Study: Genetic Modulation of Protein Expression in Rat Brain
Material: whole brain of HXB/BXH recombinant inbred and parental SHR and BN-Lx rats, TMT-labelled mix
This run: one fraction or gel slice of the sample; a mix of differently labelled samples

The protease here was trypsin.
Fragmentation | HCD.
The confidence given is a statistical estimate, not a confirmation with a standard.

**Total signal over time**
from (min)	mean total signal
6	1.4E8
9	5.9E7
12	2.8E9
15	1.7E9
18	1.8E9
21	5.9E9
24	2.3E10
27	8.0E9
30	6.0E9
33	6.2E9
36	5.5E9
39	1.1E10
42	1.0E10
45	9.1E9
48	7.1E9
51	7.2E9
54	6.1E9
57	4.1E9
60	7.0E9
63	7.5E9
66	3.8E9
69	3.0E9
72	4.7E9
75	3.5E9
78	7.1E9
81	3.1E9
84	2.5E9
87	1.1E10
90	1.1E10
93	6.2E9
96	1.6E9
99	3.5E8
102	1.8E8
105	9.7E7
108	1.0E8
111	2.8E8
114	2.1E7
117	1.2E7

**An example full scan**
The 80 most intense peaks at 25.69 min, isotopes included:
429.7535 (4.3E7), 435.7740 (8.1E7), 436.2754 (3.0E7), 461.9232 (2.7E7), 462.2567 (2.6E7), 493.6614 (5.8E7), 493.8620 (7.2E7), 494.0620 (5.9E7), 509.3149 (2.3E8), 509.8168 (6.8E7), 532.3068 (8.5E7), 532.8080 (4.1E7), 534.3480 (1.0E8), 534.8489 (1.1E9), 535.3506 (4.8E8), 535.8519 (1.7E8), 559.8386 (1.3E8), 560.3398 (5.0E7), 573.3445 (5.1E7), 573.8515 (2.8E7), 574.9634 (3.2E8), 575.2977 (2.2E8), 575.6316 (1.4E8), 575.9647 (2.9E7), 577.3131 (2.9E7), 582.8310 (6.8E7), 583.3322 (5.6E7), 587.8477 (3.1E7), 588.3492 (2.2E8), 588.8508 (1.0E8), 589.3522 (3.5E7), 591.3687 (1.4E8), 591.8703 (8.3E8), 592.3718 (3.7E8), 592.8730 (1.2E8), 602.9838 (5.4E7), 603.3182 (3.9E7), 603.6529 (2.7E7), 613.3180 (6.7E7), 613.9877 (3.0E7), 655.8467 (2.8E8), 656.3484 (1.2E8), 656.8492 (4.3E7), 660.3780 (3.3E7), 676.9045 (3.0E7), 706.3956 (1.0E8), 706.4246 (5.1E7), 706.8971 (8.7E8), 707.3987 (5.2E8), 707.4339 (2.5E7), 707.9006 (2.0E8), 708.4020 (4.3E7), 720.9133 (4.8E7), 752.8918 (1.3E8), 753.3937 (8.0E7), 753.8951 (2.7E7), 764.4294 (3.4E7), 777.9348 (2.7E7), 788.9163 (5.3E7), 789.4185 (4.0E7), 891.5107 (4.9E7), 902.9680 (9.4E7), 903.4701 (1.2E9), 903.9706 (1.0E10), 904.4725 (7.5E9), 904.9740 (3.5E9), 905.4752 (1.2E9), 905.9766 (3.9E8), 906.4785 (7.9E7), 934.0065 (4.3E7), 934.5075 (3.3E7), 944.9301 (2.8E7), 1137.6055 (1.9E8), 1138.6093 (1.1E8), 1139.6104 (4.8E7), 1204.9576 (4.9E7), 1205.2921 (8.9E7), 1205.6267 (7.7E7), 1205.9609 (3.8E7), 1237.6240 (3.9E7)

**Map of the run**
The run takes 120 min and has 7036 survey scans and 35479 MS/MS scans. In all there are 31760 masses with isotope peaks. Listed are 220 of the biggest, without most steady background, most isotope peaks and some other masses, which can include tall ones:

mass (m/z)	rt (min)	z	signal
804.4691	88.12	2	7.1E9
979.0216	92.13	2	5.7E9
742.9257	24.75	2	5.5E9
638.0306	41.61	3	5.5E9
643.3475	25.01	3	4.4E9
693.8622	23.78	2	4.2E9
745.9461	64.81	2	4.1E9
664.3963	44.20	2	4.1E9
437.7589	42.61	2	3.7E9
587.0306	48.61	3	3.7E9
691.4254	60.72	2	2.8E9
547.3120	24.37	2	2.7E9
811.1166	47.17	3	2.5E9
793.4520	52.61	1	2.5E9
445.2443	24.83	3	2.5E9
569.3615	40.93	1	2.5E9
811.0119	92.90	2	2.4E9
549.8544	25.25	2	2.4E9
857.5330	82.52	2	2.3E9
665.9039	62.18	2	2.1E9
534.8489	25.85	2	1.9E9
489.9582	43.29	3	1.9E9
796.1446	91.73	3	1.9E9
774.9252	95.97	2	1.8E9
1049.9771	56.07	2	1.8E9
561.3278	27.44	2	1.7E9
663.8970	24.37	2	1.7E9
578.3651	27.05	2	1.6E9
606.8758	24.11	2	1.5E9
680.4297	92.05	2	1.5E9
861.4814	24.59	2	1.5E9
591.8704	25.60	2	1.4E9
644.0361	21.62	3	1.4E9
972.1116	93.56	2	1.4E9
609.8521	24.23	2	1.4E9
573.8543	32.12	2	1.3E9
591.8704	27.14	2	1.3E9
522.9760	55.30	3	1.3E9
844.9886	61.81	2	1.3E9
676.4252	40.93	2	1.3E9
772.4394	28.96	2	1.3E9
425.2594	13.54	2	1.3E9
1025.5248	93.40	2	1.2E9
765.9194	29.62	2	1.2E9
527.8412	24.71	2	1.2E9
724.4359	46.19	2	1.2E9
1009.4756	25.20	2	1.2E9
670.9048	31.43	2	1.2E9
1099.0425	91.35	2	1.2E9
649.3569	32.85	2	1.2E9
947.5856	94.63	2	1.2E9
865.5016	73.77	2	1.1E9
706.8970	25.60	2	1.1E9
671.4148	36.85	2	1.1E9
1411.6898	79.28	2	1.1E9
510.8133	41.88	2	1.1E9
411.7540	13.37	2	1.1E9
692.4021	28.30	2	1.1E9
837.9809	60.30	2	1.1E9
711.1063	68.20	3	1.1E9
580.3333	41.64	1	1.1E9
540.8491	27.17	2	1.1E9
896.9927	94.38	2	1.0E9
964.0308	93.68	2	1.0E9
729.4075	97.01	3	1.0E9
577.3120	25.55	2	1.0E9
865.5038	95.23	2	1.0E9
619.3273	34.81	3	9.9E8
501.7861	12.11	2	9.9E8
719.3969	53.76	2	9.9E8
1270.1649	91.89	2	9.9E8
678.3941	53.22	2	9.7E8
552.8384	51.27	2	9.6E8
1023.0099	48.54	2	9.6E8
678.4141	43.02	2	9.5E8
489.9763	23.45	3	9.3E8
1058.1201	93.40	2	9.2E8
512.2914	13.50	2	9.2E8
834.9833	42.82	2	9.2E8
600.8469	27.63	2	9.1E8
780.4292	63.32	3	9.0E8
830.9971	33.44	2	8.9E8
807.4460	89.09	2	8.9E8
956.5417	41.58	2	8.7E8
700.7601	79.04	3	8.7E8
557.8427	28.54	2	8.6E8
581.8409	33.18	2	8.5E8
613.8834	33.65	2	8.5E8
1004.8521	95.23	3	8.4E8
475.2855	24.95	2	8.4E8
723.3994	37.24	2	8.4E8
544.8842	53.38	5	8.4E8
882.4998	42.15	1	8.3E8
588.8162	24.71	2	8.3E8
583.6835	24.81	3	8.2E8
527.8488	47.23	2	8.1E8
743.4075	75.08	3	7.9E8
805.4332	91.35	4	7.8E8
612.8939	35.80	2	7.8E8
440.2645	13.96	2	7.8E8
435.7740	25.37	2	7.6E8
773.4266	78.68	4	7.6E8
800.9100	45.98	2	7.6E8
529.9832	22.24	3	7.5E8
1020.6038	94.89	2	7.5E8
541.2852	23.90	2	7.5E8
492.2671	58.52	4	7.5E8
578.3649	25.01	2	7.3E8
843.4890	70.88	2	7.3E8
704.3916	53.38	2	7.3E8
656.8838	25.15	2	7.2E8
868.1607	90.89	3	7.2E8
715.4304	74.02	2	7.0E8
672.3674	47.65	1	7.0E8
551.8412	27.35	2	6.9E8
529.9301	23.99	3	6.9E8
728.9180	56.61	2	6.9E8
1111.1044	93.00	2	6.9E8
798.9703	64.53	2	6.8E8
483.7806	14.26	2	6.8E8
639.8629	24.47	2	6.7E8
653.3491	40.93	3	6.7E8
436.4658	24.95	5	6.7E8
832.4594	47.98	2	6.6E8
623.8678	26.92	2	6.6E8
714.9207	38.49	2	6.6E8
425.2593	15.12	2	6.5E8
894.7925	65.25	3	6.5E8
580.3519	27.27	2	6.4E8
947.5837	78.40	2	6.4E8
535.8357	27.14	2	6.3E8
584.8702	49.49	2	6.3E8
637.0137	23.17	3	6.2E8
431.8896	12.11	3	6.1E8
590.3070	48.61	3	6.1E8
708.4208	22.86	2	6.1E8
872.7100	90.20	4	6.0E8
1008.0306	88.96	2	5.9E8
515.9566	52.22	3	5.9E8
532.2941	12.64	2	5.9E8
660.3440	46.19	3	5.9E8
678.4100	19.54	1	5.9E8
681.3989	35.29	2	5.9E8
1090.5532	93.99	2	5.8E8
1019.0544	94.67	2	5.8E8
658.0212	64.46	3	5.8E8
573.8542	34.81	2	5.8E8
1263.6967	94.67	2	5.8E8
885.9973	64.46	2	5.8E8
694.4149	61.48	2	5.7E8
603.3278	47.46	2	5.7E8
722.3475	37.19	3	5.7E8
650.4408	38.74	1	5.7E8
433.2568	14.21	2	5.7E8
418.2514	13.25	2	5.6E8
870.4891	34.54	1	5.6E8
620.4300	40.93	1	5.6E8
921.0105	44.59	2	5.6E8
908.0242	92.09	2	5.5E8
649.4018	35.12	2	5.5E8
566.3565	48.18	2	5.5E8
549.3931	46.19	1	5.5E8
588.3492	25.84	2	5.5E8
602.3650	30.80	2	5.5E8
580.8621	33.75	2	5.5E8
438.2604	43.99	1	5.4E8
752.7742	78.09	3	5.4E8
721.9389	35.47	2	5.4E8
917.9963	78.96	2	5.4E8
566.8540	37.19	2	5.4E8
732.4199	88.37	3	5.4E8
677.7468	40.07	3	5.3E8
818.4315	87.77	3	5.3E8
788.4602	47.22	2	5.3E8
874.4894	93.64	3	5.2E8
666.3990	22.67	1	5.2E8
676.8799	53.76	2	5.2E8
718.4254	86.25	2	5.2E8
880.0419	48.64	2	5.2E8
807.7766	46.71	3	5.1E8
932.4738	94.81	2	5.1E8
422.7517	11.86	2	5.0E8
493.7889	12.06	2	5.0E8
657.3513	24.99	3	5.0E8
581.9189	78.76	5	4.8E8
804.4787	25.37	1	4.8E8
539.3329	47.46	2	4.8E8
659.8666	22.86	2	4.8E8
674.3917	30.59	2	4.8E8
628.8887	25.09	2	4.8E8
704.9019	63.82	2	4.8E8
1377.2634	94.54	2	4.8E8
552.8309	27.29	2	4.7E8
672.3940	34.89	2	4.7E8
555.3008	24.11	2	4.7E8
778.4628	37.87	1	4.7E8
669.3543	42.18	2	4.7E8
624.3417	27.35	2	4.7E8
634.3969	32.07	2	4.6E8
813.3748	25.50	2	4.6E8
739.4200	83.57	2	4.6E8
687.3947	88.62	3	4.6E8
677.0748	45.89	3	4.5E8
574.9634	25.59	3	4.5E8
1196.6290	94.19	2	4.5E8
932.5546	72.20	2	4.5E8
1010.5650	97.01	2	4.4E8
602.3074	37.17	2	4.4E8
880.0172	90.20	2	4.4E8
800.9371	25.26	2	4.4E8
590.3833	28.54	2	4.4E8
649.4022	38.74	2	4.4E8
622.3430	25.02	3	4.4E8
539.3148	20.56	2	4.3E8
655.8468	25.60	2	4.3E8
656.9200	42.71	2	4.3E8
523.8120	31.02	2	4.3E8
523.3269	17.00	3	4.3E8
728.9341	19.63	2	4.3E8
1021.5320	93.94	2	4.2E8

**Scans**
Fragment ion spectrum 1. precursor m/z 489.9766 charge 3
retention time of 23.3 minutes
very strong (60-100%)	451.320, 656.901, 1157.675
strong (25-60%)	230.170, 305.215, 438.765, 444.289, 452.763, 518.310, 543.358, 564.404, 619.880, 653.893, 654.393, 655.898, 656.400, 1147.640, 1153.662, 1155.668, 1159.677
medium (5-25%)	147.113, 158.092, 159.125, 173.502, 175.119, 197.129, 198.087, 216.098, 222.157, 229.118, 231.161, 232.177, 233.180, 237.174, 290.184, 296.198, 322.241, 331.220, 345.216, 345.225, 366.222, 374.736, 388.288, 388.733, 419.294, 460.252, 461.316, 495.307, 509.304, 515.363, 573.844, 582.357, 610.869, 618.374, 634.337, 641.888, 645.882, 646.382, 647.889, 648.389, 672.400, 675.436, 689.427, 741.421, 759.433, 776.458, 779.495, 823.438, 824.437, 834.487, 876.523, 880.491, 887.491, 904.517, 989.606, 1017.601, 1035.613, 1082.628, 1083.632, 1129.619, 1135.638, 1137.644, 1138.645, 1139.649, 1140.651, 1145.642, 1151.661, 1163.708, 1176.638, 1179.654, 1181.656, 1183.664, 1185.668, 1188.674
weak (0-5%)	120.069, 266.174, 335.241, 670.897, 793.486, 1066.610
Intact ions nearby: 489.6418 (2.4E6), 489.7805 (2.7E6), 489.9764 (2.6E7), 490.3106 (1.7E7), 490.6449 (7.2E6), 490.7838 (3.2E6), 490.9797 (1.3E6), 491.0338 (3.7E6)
Likeliest peptide: [TMTpro]-RVESQLK[TMTpro]
Estimated confidence: highly likely
Annotation: 231.161 b1^2+, 305.215 whole tag, 345.216 b3^2+, 388.733 b4^2+, 451.320 y1, 452.763 b5^2+, 461.316 b1, 509.304 b6^2+, 543.358 b2-NH3, 564.404 y2, 672.400 b3-NH3, 675.436 y3-NH3, 689.427 b3, 759.433 b4-NH3, 776.458 b4, 779.495 y4, 876.523 a5, 887.491 b5-NH3, 904.517 b5, 989.606 a6, 1017.601 b6

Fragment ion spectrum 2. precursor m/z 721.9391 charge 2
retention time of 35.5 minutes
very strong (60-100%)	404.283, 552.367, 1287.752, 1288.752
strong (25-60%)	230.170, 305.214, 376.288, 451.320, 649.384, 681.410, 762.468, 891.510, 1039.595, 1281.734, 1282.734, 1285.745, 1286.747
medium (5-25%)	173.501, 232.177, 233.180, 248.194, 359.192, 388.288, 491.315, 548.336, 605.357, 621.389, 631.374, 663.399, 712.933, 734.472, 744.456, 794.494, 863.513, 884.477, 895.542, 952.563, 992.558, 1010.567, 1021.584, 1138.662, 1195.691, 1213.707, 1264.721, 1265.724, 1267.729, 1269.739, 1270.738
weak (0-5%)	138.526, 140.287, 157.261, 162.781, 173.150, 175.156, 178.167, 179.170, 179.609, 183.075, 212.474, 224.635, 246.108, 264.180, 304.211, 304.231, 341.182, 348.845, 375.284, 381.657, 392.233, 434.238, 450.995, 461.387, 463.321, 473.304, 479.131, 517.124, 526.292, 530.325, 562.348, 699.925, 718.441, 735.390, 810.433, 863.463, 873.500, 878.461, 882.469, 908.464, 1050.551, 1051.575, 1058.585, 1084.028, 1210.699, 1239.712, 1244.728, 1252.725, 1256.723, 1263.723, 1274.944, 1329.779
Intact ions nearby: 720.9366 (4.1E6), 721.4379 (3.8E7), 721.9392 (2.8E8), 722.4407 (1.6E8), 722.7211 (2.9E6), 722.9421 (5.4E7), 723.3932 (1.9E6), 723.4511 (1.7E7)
Likeliest peptide: [TMTpro]-VSGTLETK[TMTpro]
Estimated confidence: almost certain
Annotation: 246.108 internal SGT, 305.214 whole tag, 359.192 internal SGTL, 376.288 a1, 404.283 b1, 451.320 y1, 463.321 a2, 473.304 b2-H2O, 491.315 b2, 530.325 b3-H2O, 548.336 b3, 552.367 y2, 621.389 a4, 631.374 b4-H2O, 649.384 b4, 663.399 y3-H2O, 681.410 y3, 712.933 precursor-H2O^2+, 734.472 a5, 744.456 b5-H2O, 762.468 b5, 794.494 y4, 863.513 a6, 873.500 b6-H2O, 891.510 b6, 895.542 y5, 952.563 y6, 992.558 b7, 1021.584 y7-H2O, 1039.595 y7

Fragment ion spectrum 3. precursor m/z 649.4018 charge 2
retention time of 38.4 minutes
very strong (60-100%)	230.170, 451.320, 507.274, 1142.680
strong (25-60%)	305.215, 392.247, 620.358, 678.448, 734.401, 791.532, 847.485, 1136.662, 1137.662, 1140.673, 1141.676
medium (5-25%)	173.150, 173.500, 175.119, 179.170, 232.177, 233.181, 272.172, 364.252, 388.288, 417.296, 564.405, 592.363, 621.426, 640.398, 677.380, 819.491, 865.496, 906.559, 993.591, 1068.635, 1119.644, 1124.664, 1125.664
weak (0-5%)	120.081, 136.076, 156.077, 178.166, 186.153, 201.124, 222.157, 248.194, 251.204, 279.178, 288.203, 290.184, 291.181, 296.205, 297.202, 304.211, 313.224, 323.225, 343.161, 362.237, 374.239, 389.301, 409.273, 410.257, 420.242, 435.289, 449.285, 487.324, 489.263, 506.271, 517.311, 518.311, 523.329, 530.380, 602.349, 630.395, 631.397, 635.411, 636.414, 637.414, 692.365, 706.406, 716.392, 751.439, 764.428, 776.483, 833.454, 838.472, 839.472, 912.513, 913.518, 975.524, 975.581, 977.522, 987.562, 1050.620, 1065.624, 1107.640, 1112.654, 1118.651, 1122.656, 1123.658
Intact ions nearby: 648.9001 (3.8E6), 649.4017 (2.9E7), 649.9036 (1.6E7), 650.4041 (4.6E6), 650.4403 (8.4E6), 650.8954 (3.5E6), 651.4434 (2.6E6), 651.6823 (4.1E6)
Likeliest peptide: [TMTpro]-SDLGGIK[TMTpro]
Estimated confidence: almost certain
Annotation: 305.215 whole tag, 343.161 internal DLGG, 364.252 a1, 392.247 b1, 451.320 y1, 489.263 b2-H2O, 507.274 b2, 564.405 y2, 592.363 a3, 602.349 b3-H2O, 620.358 b3, 621.426 y3, 640.398 precursor-H2O^2+, 677.380 b4, 678.448 y4, 706.406 a5, 716.392 b5-H2O, 734.401 b5, 791.532 y5, 819.491 a6, 847.485 b6, 906.559 y6

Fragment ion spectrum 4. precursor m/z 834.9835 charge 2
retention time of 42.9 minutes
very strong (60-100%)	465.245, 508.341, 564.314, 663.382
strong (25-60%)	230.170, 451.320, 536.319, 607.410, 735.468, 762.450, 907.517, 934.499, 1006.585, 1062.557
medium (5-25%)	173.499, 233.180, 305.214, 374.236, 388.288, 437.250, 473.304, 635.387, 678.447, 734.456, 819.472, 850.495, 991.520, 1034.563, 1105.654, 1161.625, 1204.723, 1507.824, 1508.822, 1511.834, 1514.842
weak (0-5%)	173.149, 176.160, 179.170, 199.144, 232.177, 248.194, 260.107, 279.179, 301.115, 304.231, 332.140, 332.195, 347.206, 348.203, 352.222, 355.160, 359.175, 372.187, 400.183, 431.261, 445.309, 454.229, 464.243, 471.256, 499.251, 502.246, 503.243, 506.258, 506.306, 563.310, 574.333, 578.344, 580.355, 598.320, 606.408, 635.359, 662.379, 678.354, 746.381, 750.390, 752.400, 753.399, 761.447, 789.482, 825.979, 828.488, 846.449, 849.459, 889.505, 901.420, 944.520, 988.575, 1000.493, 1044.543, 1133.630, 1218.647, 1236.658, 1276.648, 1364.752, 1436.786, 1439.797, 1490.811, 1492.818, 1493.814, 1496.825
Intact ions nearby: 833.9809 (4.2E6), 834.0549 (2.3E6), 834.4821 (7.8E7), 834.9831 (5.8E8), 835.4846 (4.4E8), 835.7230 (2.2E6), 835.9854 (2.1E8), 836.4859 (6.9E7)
Likeliest peptide: [TMTpro]-C[Carbamidomethyl]VVVGDGAVGK[TMTpro]
Estimated confidence: almost certain
Annotation: 199.144 internal VV, 301.115 internal GDGA, 305.214 whole tag, 437.250 a1, 451.320 y1, 465.245 b1, 508.341 y2, 536.319 a2, 564.314 b2, 607.410 y3, 635.387 a3, 663.382 b3, 678.447 y4, 734.456 a4, 735.468 y5, 762.450 b4, 819.472 b5, 825.979 precursor-H2O^2+, 850.495 y6, 889.505 y7-H2O, 907.517 y7, 934.499 b6, 988.575 y8-H2O, 991.520 b7, 1006.585 y8, 1034.563 a8, 1044.543 b8-H2O, 1062.557 b8, 1105.654 y9, 1133.630 a9, 1161.625 b9, 1204.723 y10, 1218.647 b10

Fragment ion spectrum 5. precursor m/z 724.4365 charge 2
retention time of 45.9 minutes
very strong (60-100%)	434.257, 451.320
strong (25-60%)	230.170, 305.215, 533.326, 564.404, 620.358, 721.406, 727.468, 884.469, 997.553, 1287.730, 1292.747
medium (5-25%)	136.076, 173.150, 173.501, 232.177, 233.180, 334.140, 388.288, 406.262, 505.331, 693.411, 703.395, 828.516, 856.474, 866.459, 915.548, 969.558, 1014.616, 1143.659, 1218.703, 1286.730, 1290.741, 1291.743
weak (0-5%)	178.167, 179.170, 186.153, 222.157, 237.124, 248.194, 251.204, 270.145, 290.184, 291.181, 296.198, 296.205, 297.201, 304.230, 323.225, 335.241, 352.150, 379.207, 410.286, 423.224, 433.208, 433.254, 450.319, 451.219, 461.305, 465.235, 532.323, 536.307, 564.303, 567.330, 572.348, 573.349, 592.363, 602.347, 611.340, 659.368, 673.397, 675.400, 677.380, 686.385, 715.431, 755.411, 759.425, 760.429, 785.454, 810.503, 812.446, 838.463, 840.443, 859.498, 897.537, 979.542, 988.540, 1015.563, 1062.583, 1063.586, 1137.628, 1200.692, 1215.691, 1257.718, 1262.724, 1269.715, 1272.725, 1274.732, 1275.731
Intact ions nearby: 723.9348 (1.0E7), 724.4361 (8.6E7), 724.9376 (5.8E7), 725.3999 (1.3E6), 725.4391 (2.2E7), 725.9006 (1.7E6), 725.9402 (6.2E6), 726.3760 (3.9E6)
Likeliest peptide: [TMTpro]-EVSTYIK[TMTpro]
Estimated confidence: almost certain
Annotation: 136.076 imm(Y), 305.215 whole tag, 334.140 internal STY-H2O, 352.150 internal STY, 406.262 a1, 434.257 b1, 451.219 internal VSTY, 451.320 y1, 465.235 internal STYI, 505.331 a2, 533.326 b2, 564.404 y2, 592.363 a3, 602.347 b3-H2O, 620.358 b3, 693.411 a4, 703.395 b4-H2O, 715.431 precursor-H2O^2+, 721.406 b4, 727.468 y3, 810.503 y4-H2O, 828.516 y4, 856.474 a5, 866.459 b5-H2O, 884.469 b5, 897.537 y5-H2O, 915.548 y5, 969.558 a6, 979.542 b6-H2O, 997.553 b6, 1014.616 y6

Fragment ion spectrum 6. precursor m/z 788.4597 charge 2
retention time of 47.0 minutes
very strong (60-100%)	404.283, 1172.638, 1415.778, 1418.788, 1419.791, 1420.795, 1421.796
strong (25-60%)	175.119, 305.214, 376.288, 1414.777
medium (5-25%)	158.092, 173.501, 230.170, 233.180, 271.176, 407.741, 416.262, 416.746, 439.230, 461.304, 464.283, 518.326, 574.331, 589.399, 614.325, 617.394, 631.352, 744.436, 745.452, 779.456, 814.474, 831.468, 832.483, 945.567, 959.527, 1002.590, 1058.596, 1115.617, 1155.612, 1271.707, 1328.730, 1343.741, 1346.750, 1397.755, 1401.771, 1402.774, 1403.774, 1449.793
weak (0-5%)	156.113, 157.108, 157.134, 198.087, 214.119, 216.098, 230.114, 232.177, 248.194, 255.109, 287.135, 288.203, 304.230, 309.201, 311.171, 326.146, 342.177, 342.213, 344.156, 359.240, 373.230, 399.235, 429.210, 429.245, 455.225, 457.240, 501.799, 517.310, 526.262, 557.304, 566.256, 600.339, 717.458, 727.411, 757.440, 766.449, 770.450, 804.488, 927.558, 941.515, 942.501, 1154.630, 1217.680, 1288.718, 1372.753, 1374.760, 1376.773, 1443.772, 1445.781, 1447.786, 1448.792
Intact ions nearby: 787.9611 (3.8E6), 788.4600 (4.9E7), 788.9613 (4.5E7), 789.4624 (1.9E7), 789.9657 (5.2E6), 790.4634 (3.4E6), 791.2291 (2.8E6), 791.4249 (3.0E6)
Likeliest peptide: [TMTpro]-VGGVQSLGGTGALR
Estimated confidence: almost certain
Annotation: 157.108 y1-H2O, 158.092 y1-NH3, 175.119 y1, 198.087 internal QS-H2O, 214.119 internal GGV, 216.098 internal QS, 230.114 internal TGA, 271.176 y2-NH3, 287.135 internal GTGA, 288.203 y2, 305.214 whole tag, 342.177 internal GGVQ, 342.213 y3-NH3, 359.240 y3, 376.288 a1, 399.235 y4-NH3, 404.283 b1, 416.262 y4, 461.304 b2, 517.310 y5, 518.326 b3, 557.304 y6-NH3, 574.331 y6, 589.399 a4, 614.325 y7-NH3, 617.394 b4, 631.352 y7, 717.458 a5, 727.411 y8-NH3, 744.436 y8, 745.452 b5, 779.456 precursor-H2O^2+, 804.488 a6, 814.474 b6-H2O, 831.468 y9, 832.483 b6, 927.558 b7-H2O, 941.515 y10-H2O, 942.501 y10-NH3, 945.567 b7, 959.527 y10, 1002.590 b8, 1058.596 y11, 1115.617 y12, 1154.630 y13-H2O, 1155.612 y13-NH3, 1172.638 y13, 1217.680 b11, 1288.718 b12

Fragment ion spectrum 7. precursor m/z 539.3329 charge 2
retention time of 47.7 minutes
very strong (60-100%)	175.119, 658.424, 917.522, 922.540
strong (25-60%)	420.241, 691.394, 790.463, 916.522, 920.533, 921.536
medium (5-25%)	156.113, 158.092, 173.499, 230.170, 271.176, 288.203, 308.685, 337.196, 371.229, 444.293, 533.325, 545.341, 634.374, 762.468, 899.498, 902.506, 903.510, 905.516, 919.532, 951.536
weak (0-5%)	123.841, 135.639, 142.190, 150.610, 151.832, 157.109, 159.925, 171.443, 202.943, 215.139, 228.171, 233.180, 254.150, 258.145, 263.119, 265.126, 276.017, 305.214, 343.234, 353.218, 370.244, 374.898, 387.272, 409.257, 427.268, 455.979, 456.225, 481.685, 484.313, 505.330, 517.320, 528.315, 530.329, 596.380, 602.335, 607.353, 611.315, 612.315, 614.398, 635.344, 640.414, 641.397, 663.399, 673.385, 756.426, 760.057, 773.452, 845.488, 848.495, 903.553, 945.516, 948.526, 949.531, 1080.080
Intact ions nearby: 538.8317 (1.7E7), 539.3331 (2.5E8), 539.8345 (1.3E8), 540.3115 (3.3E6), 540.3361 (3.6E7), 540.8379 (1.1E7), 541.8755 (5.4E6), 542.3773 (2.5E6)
Likeliest peptide: [TMTpro]-DLTGVLR
Estimated confidence: almost certain
Annotation: 157.109 y1-H2O, 158.092 y1-NH3, 175.119 y1, 215.139 internal LT, 258.145 internal TGV, 271.176 y2-NH3, 288.203 y2, 305.214 whole tag, 370.244 y3-NH3, 371.229 internal LTGV, 387.272 y3, 420.241 b1, 427.268 y4-NH3, 444.293 y4, 505.330 a2, 528.315 y5-NH3, 530.329 precursor-H2O^2+, 533.325 b2, 545.341 y5, 634.374 b3, 640.414 y6-H2O, 641.397 y6-NH3, 658.424 y6, 663.399 a4, 673.385 b4-H2O, 691.394 b4, 762.468 a5, 790.463 b5, 903.553 b6

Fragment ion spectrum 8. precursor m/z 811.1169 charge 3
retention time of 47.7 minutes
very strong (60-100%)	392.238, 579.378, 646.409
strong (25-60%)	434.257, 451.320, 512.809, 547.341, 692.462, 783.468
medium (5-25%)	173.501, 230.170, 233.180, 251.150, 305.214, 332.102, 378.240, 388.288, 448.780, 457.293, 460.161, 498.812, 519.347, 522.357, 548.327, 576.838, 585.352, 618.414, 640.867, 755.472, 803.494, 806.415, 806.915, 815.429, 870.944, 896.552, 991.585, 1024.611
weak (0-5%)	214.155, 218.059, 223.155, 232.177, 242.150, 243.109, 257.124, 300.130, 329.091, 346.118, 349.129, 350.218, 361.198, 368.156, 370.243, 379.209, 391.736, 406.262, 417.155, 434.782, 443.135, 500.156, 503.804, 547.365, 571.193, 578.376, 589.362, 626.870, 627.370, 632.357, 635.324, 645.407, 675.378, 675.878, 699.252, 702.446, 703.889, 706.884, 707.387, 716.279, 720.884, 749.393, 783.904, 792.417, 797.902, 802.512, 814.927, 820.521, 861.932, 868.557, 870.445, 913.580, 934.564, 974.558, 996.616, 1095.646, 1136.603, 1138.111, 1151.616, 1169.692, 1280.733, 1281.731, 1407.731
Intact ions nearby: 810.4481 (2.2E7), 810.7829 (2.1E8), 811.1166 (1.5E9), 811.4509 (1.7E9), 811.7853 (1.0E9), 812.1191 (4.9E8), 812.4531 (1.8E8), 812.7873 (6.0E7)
Likeliest peptide: [TMTpro]-EIVHIQAGQC[Carbamidomethyl]GNQIGAK[TMTpro]
Estimated confidence: about even
Alternative assignments: [TMTpro]-EIVHLQAGQC[Carbamidomethyl]GNQIGAK[TMTpro] - about even
Mass alone cannot separate the I and L versions.
Annotation, assuming the first: 214.155 internal IQ-CO, 218.059 internal C[Carbamidomethyl]G, 223.155 internal HI-CO, 242.150 internal IQ, 243.109 internal NQ, 251.150 internal HI, 257.124 internal QAG, 300.130 internal GNQ, 305.214 whole tag, 332.102 internal C[Carbamidomethyl]GN, 346.118 internal GQC[Carbamidomethyl], 350.218 internal IVH, 379.209 internal HIQ, 392.238 b4^2+, 406.262 a1, 417.155 internal AGQC[Carbamidomethyl], 434.257 b1, 448.780 b5^2+, 451.320 y1, 460.161 internal QC[Carbamidomethyl]GN, 503.804 b6-H2O^2+, 512.809 b6^2+, 519.347 a2, 522.357 y2, 547.341 b2, 548.327 b7^2+, 576.838 b8^2+, 579.378 y3, 618.414 a3, 632.357 b9-NH3^2+, 640.867 b9^2+, 646.409 b3, 692.462 y4, 720.884 b10^2+, 749.393 b11^2+, 755.472 a4, 783.468 b4, 797.902 b12-NH3^2+, 803.494 y5-NH3, 806.415 b12^2+, 806.915 b12^2+ 13C, 820.521 y5, 861.932 b13-NH3^2+, 868.557 a5, 870.445 b13^2+, 870.944 b13^2+ 13C, 896.552 b5, 934.564 y6, 974.558 y7-NH3, 991.585 y7, 996.616 a6, 1024.611 b6, 1095.646 b7, 1151.616 y8, 1280.733 b9, 1281.731 b9 13C, 1407.731 y11

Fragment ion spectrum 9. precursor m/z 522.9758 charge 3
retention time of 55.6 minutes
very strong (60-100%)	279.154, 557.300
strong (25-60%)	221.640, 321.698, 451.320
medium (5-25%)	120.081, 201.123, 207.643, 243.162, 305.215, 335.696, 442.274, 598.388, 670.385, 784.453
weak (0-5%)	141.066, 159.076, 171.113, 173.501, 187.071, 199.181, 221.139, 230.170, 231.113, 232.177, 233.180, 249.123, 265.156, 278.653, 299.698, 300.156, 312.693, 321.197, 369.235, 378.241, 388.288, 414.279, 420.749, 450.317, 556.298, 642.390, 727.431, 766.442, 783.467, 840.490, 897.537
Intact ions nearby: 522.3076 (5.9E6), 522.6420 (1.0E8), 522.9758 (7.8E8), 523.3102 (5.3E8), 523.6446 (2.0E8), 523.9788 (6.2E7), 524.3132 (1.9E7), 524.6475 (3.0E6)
Likeliest peptide: [TMTpro]-HDIIGEFK[TMTpro]
Estimated confidence: almost certain
Annotation: 120.081 imm(F), 159.076 internal GE-CO, 171.113 internal IG, 187.071 internal GE, 221.640 b1^2+, 279.154 b2^2+, 299.698 y2^2+, 300.156 internal IGE, 305.215 whole tag, 335.696 b3^2+, 414.279 a1, 420.749 b5^2+, 442.274 b1, 451.320 y1, 557.300 b2, 598.388 y2, 642.390 a3, 670.385 b3, 727.431 y3, 766.442 y4-H2O, 783.467 b4, 784.453 y4, 840.490 b5, 897.537 y5

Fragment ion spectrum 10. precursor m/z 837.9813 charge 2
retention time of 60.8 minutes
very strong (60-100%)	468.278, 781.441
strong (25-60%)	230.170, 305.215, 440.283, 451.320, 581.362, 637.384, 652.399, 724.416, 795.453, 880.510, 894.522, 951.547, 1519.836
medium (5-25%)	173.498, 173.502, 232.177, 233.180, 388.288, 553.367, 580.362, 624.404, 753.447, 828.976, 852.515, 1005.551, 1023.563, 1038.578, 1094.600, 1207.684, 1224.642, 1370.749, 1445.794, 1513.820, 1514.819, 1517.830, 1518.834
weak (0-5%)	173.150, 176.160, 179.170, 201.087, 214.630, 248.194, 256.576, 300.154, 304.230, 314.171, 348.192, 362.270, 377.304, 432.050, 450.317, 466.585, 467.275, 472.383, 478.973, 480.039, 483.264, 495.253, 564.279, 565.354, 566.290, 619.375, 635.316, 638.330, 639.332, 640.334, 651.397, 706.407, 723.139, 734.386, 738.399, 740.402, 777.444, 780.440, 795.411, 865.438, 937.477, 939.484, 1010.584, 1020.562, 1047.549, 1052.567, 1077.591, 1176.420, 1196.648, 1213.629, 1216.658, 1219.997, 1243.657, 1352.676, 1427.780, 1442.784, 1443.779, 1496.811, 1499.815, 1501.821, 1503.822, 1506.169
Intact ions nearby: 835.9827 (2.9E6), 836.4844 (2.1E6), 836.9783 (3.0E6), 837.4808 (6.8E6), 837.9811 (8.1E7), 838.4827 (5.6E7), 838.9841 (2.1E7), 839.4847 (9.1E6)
Likeliest peptide: [TMTpro]-YLAEVASGEK[TMTpro]
Estimated confidence: almost certain
Annotation: 201.087 internal AE, 300.154 internal AEV, 305.215 whole tag, 314.171 internal LAE, 440.283 a1, 451.320 y1, 468.278 b1, 553.367 a2, 580.362 y2, 581.362 b2, 619.375 y3-H2O, 624.404 a3, 637.384 y3, 652.399 b3, 706.407 y4-H2O, 724.416 y4, 753.447 a4, 777.444 y5-H2O, 781.441 b4, 795.453 y5, 828.976 precursor-H2O^2+, 852.515 a5, 880.510 b5, 894.522 y6, 951.547 b6, 1005.551 y7-H2O, 1010.584 a7, 1020.562 b7-H2O, 1023.563 y7, 1038.578 b7, 1077.591 b8-H2O, 1094.600 y8, 1196.648 a9, 1207.684 y9, 1224.642 b9

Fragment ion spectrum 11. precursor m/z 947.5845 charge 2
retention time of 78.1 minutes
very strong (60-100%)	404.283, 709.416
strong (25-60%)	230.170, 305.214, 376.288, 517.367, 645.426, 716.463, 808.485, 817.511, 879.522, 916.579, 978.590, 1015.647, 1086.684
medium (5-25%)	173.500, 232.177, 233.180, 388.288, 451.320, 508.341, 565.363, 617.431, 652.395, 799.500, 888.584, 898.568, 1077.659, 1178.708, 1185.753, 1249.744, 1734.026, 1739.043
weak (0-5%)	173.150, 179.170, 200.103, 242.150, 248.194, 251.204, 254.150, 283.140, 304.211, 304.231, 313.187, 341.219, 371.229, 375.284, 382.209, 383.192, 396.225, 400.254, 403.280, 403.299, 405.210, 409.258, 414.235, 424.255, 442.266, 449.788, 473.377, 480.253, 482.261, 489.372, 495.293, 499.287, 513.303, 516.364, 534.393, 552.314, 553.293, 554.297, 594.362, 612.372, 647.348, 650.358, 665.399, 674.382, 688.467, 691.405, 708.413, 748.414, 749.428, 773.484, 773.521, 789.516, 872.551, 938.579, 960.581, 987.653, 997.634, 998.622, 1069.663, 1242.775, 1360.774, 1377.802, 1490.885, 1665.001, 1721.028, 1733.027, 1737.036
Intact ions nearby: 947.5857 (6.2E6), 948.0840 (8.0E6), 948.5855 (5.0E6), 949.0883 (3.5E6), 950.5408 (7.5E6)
Likeliest peptide: [TMTpro]-VLQATVVAVGSGGK[TMTpro]
Estimated confidence: almost certain
Annotation: 200.103 internal QA, 242.150 internal LQ, 305.214 whole tag, 313.187 internal LQA, 371.229 internal ATVV, 376.288 a1, 404.283 b1, 414.235 internal LQAT, 451.320 y1, 489.372 a2, 508.341 y2, 517.367 b2, 565.363 y3, 617.431 a3, 645.426 b3, 652.395 y4, 688.467 a4, 691.405 y5-H2O, 709.416 y5, 716.463 b4, 789.516 a5, 799.500 b5-H2O, 808.485 y6, 817.511 b5, 879.522 y7, 888.584 a6, 898.568 b6-H2O, 916.579 b6, 938.579 precursor-H2O^2+, 960.581 y8-H2O, 978.590 y8, 987.653 a7, 997.634 b7-H2O, 998.622 b7-NH3, 1015.647 b7, 1069.663 b8-NH3, 1077.659 y9, 1086.684 b8, 1178.708 y10, 1185.753 b9, 1242.775 b10, 1249.744 y11, 1360.774 y12-NH3, 1377.802 y12, 1490.885 y13

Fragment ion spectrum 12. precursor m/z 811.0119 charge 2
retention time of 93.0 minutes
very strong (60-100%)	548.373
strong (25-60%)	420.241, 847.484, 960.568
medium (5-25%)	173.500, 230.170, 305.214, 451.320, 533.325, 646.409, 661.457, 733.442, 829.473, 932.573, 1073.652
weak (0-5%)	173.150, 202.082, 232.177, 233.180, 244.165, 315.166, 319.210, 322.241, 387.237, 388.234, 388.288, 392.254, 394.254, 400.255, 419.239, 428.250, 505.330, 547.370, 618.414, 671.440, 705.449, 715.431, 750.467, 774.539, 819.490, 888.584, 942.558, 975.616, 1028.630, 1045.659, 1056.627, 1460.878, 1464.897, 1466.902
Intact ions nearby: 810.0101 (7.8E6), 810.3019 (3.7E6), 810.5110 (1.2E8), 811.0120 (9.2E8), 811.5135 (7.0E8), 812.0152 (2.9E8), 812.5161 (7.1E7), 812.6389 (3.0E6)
Likeliest peptide: [TMTpro]-DILSNLIPK[TMTpro]
Estimated confidence: almost certain
Annotation: 202.082 internal SN, 305.214 whole tag, 315.166 internal LSN, 420.241 b1, 428.250 internal ILSN, 451.320 y1, 505.330 a2, 533.325 b2, 548.373 y2, 618.414 a3, 646.409 b3, 661.457 y3, 705.449 a4, 715.431 b4-H2O, 733.442 b4, 774.539 y4, 819.490 a5, 829.473 b5-H2O, 847.484 b5, 888.584 y5, 932.573 a6, 942.558 b6-H2O, 960.568 b6, 975.616 y6, 1045.659 a7, 1056.627 b7-NH3, 1073.652 b7

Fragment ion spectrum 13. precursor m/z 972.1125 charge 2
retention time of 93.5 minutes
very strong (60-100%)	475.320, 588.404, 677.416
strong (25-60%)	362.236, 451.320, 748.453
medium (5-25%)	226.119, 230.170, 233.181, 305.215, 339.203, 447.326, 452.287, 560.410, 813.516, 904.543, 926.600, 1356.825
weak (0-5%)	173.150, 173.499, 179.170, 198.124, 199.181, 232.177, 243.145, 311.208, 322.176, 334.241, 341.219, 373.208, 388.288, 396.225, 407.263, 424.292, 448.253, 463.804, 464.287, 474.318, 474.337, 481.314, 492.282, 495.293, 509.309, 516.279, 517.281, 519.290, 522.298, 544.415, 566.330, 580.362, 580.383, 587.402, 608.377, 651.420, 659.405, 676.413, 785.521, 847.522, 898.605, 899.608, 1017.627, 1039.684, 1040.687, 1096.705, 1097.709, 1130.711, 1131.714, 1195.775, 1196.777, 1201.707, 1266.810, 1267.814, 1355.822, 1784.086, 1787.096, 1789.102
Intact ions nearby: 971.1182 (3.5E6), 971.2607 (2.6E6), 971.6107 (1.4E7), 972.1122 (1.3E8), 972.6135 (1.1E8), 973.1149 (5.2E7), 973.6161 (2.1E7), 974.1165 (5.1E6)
Likeliest peptide: [TMTpro]-GLIPQLIGVAPEK[TMTpro]
Estimated confidence: more likely than not
Alternative assignments: [TMTpro]-GLLPQLLGVAPEK[TMTpro] - less likely
Mass alone cannot separate the I and L versions.
Annotation, assuming the first: 198.124 internal PQ-CO, 226.119 internal PQ, 305.215 whole tag, 334.241 a1, 339.203 internal IPQ, 341.219 internal IGVA, 362.236 b1, 447.326 a2, 451.320 y1, 452.287 internal LIPQ, 475.320 b2, 509.309 internal PQLIG, 560.410 a3, 580.362 y2, 588.404 b3, 608.377 internal PQLIGV, 659.405 y3-H2O, 677.416 y3, 748.453 y4, 785.521 a5, 813.516 b5, 847.522 y5, 898.605 a6, 899.608 a6 13C, 904.543 y6, 926.600 b6, 1017.627 y7, 1039.684 b7, 1040.687 b7 13C, 1096.705 b8, 1097.709 b8 13C, 1130.711 y8, 1195.775 b9, 1266.810 b10, 1355.822 y10

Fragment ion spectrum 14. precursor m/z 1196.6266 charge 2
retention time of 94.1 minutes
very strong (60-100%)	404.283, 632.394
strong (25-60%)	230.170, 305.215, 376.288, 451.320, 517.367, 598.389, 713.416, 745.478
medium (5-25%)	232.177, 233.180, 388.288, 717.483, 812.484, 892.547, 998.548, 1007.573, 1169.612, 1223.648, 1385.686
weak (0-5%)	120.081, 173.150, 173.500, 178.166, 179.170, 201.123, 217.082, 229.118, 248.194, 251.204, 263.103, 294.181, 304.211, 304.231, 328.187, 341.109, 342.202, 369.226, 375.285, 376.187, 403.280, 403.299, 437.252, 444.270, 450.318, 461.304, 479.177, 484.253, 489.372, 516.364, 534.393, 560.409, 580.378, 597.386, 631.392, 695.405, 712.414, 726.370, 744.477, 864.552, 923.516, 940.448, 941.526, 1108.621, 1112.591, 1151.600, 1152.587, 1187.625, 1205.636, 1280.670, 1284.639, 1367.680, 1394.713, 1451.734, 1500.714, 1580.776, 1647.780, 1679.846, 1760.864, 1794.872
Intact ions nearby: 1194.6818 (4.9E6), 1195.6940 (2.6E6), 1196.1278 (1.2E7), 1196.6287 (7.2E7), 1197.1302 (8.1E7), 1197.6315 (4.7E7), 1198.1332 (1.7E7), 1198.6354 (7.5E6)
Likeliest peptide: [TMTpro]-VIDIFDTDGNGEVDFK[TMTpro]
Estimated confidence: almost certain
Annotation: 120.081 imm(F), 201.123 internal ID-CO, 217.082 internal DT, 229.118 internal ID, 263.103 internal FD, 305.215 whole tag, 342.202 internal IDI, 376.187 internal DIF, 376.288 a1, 404.283 b1, 451.320 y1, 479.177 internal FDTD, 489.372 a2, 517.367 b2, 580.378 y2-H2O, 598.389 y2, 632.394 b3, 695.405 y3-H2O, 713.416 y3, 717.483 a4, 745.478 b4, 812.484 y4, 864.552 a5, 892.547 b5, 923.516 y5-H2O, 941.526 y5, 998.548 y6, 1007.573 b6, 1108.621 b7, 1112.591 y7, 1151.600 y8-H2O, 1152.587 y8-NH3, 1169.612 y8, 1187.625 precursor-H2O^2+, 1205.636 b8-H2O, 1223.648 b8, 1280.670 b9, 1284.639 y9, 1367.680 y10-H2O, 1385.686 y10, 1394.713 b10, 1451.734 b11, 1500.714 y11, 1580.776 b12, 1647.780 y12, 1679.846 b13, 1760.864 y13, 1794.872 b14

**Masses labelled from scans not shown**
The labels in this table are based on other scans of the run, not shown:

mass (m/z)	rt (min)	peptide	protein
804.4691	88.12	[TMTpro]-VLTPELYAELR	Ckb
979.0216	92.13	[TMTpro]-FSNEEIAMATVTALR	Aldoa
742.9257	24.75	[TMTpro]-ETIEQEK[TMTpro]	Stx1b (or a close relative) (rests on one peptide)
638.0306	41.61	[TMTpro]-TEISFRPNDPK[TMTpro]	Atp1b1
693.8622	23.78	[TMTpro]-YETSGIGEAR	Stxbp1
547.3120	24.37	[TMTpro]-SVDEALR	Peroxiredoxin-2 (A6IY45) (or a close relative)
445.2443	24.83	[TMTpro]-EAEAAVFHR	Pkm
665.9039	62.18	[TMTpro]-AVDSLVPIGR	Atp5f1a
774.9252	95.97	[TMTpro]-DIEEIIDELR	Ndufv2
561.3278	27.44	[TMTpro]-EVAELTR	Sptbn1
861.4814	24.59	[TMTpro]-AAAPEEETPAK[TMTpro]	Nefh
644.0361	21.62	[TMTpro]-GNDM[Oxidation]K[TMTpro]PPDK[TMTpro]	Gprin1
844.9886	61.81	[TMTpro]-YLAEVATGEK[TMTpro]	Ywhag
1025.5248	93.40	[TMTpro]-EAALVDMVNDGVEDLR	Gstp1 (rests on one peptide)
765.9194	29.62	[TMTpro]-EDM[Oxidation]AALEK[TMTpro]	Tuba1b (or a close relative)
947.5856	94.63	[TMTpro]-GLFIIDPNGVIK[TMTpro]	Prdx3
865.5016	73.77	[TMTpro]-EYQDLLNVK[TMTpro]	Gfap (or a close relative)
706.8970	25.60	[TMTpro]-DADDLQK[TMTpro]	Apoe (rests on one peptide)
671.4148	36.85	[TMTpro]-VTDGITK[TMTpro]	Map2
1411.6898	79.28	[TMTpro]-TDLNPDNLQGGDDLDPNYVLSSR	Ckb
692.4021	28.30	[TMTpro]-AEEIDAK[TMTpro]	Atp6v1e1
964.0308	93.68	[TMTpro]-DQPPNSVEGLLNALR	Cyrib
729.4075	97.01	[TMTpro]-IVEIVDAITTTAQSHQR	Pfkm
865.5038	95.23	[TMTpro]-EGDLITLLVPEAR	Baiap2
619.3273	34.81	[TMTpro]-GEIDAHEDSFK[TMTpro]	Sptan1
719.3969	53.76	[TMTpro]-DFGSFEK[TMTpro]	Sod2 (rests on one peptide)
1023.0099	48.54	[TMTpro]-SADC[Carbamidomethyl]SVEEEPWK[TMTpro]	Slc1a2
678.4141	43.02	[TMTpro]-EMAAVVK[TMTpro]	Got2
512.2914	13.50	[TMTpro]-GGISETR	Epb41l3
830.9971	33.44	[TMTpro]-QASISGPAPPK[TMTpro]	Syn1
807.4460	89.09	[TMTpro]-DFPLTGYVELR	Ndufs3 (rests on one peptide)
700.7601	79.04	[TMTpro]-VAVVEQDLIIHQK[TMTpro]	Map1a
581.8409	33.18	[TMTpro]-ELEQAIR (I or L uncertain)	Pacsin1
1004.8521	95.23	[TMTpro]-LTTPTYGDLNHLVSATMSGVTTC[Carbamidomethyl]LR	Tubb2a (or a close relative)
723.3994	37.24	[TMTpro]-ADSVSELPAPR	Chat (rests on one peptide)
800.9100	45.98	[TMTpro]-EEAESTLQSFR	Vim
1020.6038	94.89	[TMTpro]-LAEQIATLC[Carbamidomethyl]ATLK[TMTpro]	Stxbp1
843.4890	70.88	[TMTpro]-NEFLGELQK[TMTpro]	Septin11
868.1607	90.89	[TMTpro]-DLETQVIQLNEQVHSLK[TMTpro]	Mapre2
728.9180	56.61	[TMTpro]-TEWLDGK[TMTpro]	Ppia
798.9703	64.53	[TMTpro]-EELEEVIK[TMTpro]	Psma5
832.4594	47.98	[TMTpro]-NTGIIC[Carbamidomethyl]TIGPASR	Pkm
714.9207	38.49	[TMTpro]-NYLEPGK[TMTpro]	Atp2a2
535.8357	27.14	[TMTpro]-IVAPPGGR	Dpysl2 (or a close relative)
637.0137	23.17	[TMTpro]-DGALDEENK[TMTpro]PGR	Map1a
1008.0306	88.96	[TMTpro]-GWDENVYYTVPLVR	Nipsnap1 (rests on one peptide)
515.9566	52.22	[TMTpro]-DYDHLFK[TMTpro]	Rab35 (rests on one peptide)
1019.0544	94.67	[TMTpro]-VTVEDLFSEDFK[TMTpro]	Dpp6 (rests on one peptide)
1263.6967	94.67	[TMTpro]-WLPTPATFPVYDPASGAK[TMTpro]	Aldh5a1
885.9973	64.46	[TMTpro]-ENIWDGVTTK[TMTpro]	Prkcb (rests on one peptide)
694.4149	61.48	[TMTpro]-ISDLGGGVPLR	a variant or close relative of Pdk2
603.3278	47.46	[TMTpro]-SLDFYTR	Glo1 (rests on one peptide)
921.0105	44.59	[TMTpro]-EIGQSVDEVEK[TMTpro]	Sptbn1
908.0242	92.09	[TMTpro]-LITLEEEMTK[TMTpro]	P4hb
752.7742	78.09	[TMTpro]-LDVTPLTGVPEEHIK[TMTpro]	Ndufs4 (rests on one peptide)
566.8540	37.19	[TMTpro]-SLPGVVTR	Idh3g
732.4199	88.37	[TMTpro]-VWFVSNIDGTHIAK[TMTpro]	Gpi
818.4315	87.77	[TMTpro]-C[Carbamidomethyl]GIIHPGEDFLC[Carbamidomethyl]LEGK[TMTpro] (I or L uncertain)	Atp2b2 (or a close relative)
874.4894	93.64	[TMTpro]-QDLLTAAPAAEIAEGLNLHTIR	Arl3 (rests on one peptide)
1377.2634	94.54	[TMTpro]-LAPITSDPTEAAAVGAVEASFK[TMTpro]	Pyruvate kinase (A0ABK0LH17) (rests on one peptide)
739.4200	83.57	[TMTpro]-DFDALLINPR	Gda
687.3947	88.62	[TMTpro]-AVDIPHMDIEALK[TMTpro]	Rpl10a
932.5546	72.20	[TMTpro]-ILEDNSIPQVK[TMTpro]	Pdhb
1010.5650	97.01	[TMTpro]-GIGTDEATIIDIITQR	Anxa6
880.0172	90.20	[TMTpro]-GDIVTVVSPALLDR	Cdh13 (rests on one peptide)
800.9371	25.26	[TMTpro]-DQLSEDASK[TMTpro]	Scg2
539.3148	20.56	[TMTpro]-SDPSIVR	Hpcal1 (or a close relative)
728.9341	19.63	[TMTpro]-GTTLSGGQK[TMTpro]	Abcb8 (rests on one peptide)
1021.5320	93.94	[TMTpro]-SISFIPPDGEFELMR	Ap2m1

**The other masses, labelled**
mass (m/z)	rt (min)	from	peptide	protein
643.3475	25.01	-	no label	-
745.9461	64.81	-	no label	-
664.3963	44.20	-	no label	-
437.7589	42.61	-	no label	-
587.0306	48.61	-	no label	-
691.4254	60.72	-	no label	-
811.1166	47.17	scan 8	[TMTpro]-EIVHIQAGQC[Carbamidomethyl]GNQIGAK[TMTpro] (I or L uncertain)	Tubb2a (or a close relative)
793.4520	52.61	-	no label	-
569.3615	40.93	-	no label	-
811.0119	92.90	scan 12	[TMTpro]-DILSNLIPK[TMTpro]	Cs
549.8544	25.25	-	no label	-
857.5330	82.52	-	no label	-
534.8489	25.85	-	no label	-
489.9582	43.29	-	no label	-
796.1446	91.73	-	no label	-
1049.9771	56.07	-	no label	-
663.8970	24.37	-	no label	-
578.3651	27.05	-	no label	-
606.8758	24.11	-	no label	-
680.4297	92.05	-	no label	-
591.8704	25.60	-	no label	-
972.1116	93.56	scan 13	[TMTpro]-GLIPQLIGVAPEK[TMTpro] (I or L uncertain)	Slc25a12 (or a close relative)
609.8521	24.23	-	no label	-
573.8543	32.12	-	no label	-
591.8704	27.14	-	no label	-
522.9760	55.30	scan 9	[TMTpro]-HDIIGEFK[TMTpro]	Syt1
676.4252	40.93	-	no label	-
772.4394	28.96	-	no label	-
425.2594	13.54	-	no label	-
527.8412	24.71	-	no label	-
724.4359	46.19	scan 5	[TMTpro]-EVSTYIK[TMTpro]	Eef1a1
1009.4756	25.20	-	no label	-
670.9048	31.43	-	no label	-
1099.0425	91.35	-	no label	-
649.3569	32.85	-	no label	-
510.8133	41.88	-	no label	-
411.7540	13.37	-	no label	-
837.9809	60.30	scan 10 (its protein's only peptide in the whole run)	[TMTpro]-YLAEVASGEK[TMTpro]	Ywhah (rests on one peptide)
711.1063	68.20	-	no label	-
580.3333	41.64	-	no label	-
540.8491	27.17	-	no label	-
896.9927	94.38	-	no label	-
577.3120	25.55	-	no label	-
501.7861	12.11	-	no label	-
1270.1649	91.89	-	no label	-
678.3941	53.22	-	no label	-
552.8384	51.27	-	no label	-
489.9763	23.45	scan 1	[TMTpro]-RVESQLK[TMTpro]	Got2
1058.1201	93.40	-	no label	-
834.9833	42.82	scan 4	[TMTpro]-C[Carbamidomethyl]VVVGDGAVGK[TMTpro]	Cdc42 (or a close relative)
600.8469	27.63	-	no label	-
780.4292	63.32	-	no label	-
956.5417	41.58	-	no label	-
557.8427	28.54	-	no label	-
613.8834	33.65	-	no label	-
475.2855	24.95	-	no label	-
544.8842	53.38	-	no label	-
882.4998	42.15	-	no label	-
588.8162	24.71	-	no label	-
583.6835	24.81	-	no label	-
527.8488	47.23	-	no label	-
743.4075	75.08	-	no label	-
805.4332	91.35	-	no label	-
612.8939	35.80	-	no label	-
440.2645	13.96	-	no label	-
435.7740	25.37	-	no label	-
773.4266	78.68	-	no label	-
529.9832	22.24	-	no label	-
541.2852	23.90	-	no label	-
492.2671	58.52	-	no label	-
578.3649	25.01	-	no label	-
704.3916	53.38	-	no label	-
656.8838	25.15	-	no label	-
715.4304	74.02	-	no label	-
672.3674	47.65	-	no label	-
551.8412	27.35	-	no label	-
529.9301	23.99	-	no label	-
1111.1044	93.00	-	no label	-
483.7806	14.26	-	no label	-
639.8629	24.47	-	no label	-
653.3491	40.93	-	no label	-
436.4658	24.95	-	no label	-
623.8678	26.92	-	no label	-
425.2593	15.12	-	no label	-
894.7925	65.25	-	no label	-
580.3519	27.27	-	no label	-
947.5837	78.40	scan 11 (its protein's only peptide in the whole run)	[TMTpro]-VLQATVVAVGSGGK[TMTpro]	Hspe1 (rests on one peptide)
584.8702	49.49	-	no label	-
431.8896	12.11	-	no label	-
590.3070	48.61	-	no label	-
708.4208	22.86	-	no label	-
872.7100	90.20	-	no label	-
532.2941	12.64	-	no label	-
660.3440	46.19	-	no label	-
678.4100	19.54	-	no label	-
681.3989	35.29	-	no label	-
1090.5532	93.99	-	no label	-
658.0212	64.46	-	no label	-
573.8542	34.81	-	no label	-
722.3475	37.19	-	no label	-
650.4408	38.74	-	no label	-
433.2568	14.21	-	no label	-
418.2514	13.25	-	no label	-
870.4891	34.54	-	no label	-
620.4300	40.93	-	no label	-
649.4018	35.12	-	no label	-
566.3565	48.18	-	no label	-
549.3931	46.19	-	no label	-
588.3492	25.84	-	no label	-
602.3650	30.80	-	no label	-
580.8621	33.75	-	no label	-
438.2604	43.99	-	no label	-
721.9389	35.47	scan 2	[TMTpro]-VSGTLETK[TMTpro]	Vdac2
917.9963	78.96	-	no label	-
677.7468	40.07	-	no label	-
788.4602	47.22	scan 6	[TMTpro]-VGGVQSLGGTGALR	Got1
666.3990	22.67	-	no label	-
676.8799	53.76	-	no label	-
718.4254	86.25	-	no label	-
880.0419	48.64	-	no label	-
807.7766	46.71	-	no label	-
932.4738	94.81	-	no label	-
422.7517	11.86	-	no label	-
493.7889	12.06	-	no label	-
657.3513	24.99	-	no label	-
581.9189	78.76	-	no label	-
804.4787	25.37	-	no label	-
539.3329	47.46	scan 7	[TMTpro]-DLTGVLR	Sptbn2
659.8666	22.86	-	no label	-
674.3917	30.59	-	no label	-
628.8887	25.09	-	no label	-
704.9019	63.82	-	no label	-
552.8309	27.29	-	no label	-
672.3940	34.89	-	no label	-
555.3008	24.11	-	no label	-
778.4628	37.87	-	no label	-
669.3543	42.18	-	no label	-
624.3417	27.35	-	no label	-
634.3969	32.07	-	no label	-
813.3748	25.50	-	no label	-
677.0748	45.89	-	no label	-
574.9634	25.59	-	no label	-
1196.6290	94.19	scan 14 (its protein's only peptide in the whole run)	[TMTpro]-VIDIFDTDGNGEVDFK[TMTpro]	Ppp3r1 (rests on one peptide)
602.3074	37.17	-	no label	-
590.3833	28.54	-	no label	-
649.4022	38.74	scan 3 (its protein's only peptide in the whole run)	[TMTpro]-SDLGGIK[TMTpro]	Ctsd (rests on one peptide)
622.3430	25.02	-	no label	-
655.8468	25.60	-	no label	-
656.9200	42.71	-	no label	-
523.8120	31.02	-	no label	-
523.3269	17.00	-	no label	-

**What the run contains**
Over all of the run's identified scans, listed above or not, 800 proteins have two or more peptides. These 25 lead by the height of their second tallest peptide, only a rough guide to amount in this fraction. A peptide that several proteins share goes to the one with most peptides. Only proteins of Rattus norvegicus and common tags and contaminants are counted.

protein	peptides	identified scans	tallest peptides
14-3-3 protein gamma (Ywhag, P61983)	4	27	2.5E9 1.3E9 1.1E8
Tubulin alpha-1B chain (Tuba1b, Q6P9V9) (or a close relative)	9	33	2.0E9 1.2E9 1.0E8
Creatine kinase B-type (Ckb, P07335)	6	44	7.1E9 1.1E9 1.8E8
Aspartate aminotransferase, mitochondrial (Got2, P00507)	4	15	9.5E8 9.3E8 6.1E7
Tubulin beta-2A chain (Tubb2a, P85108) (or a close relative)	5	36	2.5E9 8.4E8 2.4E8
Fructose-bisphosphate aldolase A (Aldoa, P05065)	4	99	5.7E9 8.2E8 3.5E8
Syntaxin-binding protein 1 (Stxbp1, P61765)	2	7	4.2E9 7.5E8
Pyruvate kinase PKM (Pkm, P11980)	5	19	2.5E9 6.6E8 8.2E7
Microtubule-associated protein 1A (Map1a, P34926)	11	26	8.7E8 6.2E8 3.8E8
Spectrin beta chain (Sptbn1, A6JQC5)	18	27	1.7E9 5.6E8 8.3E7
Glial fibrillary acidic protein (Gfap, P47819)	7	35	1.1E9 5.1E8 2.9E7
Alpha-actinin-1 (Actn1, Q9Z1P2)	5	19	4.7E8 3.8E8 2.6E8
Fructose-bisphosphate aldolase C (Aldoc, P09117)	3	42	4.2E8 3.5E8 1.1E7
Microtubule-associated protein 2 (Map2, P15146)	10	22	1.1E9 3.5E8 2.6E8
Spectrin beta chain, non-erythrocytic 2 (Sptbn2, Q9QWN8)	11	25	4.8E8 3.1E8 8.4E7
Heat shock protein HSP 90-alpha (Hsp90aa1, P82995)	6	21	3.8E8 3.1E8 9.5E7
Vimentin (Vim, P31000)	4	20	7.6E8 2.9E8 8.5E7
Electrogenic aspartate/glutamate antiporter SLC25A12, mitochondrial (Slc25a12, F1LX07)	6	12	1.4E9 2.9E8 5.2E7
Spectrin alpha chain, non-erythrocytic 1 (Sptan1, P16086)	9	42	9.9E8 2.8E8 2.6E8
Glucose-6-phosphate isomerase (Gpi, Q6P6V0)	5	23	5.4E8 2.7E8 6.3E7
Prelamin-A/C (Lmna, P48679)	4	21	3.0E8 2.7E8 1.6E7
Heat shock 70 kDa protein 12A (Hspa12a, A0A8I6A691)	6	21	2.2E8 2.0E8 1.7E8
Plasma membrane calcium-transporting ATPase 2 (Atp2b2, P11506)	3	11	5.3E8 2.0E8 2.8E7
Succinate-semialdehyde dehydrogenase, mitochondrial (Aldh5a1, P51650)	2	4	5.8E8 2.0E8
Cell division control protein 42 homolog (Cdc42, Q8CFN2)	4	17	9.2E8 1.9E8 3.6E6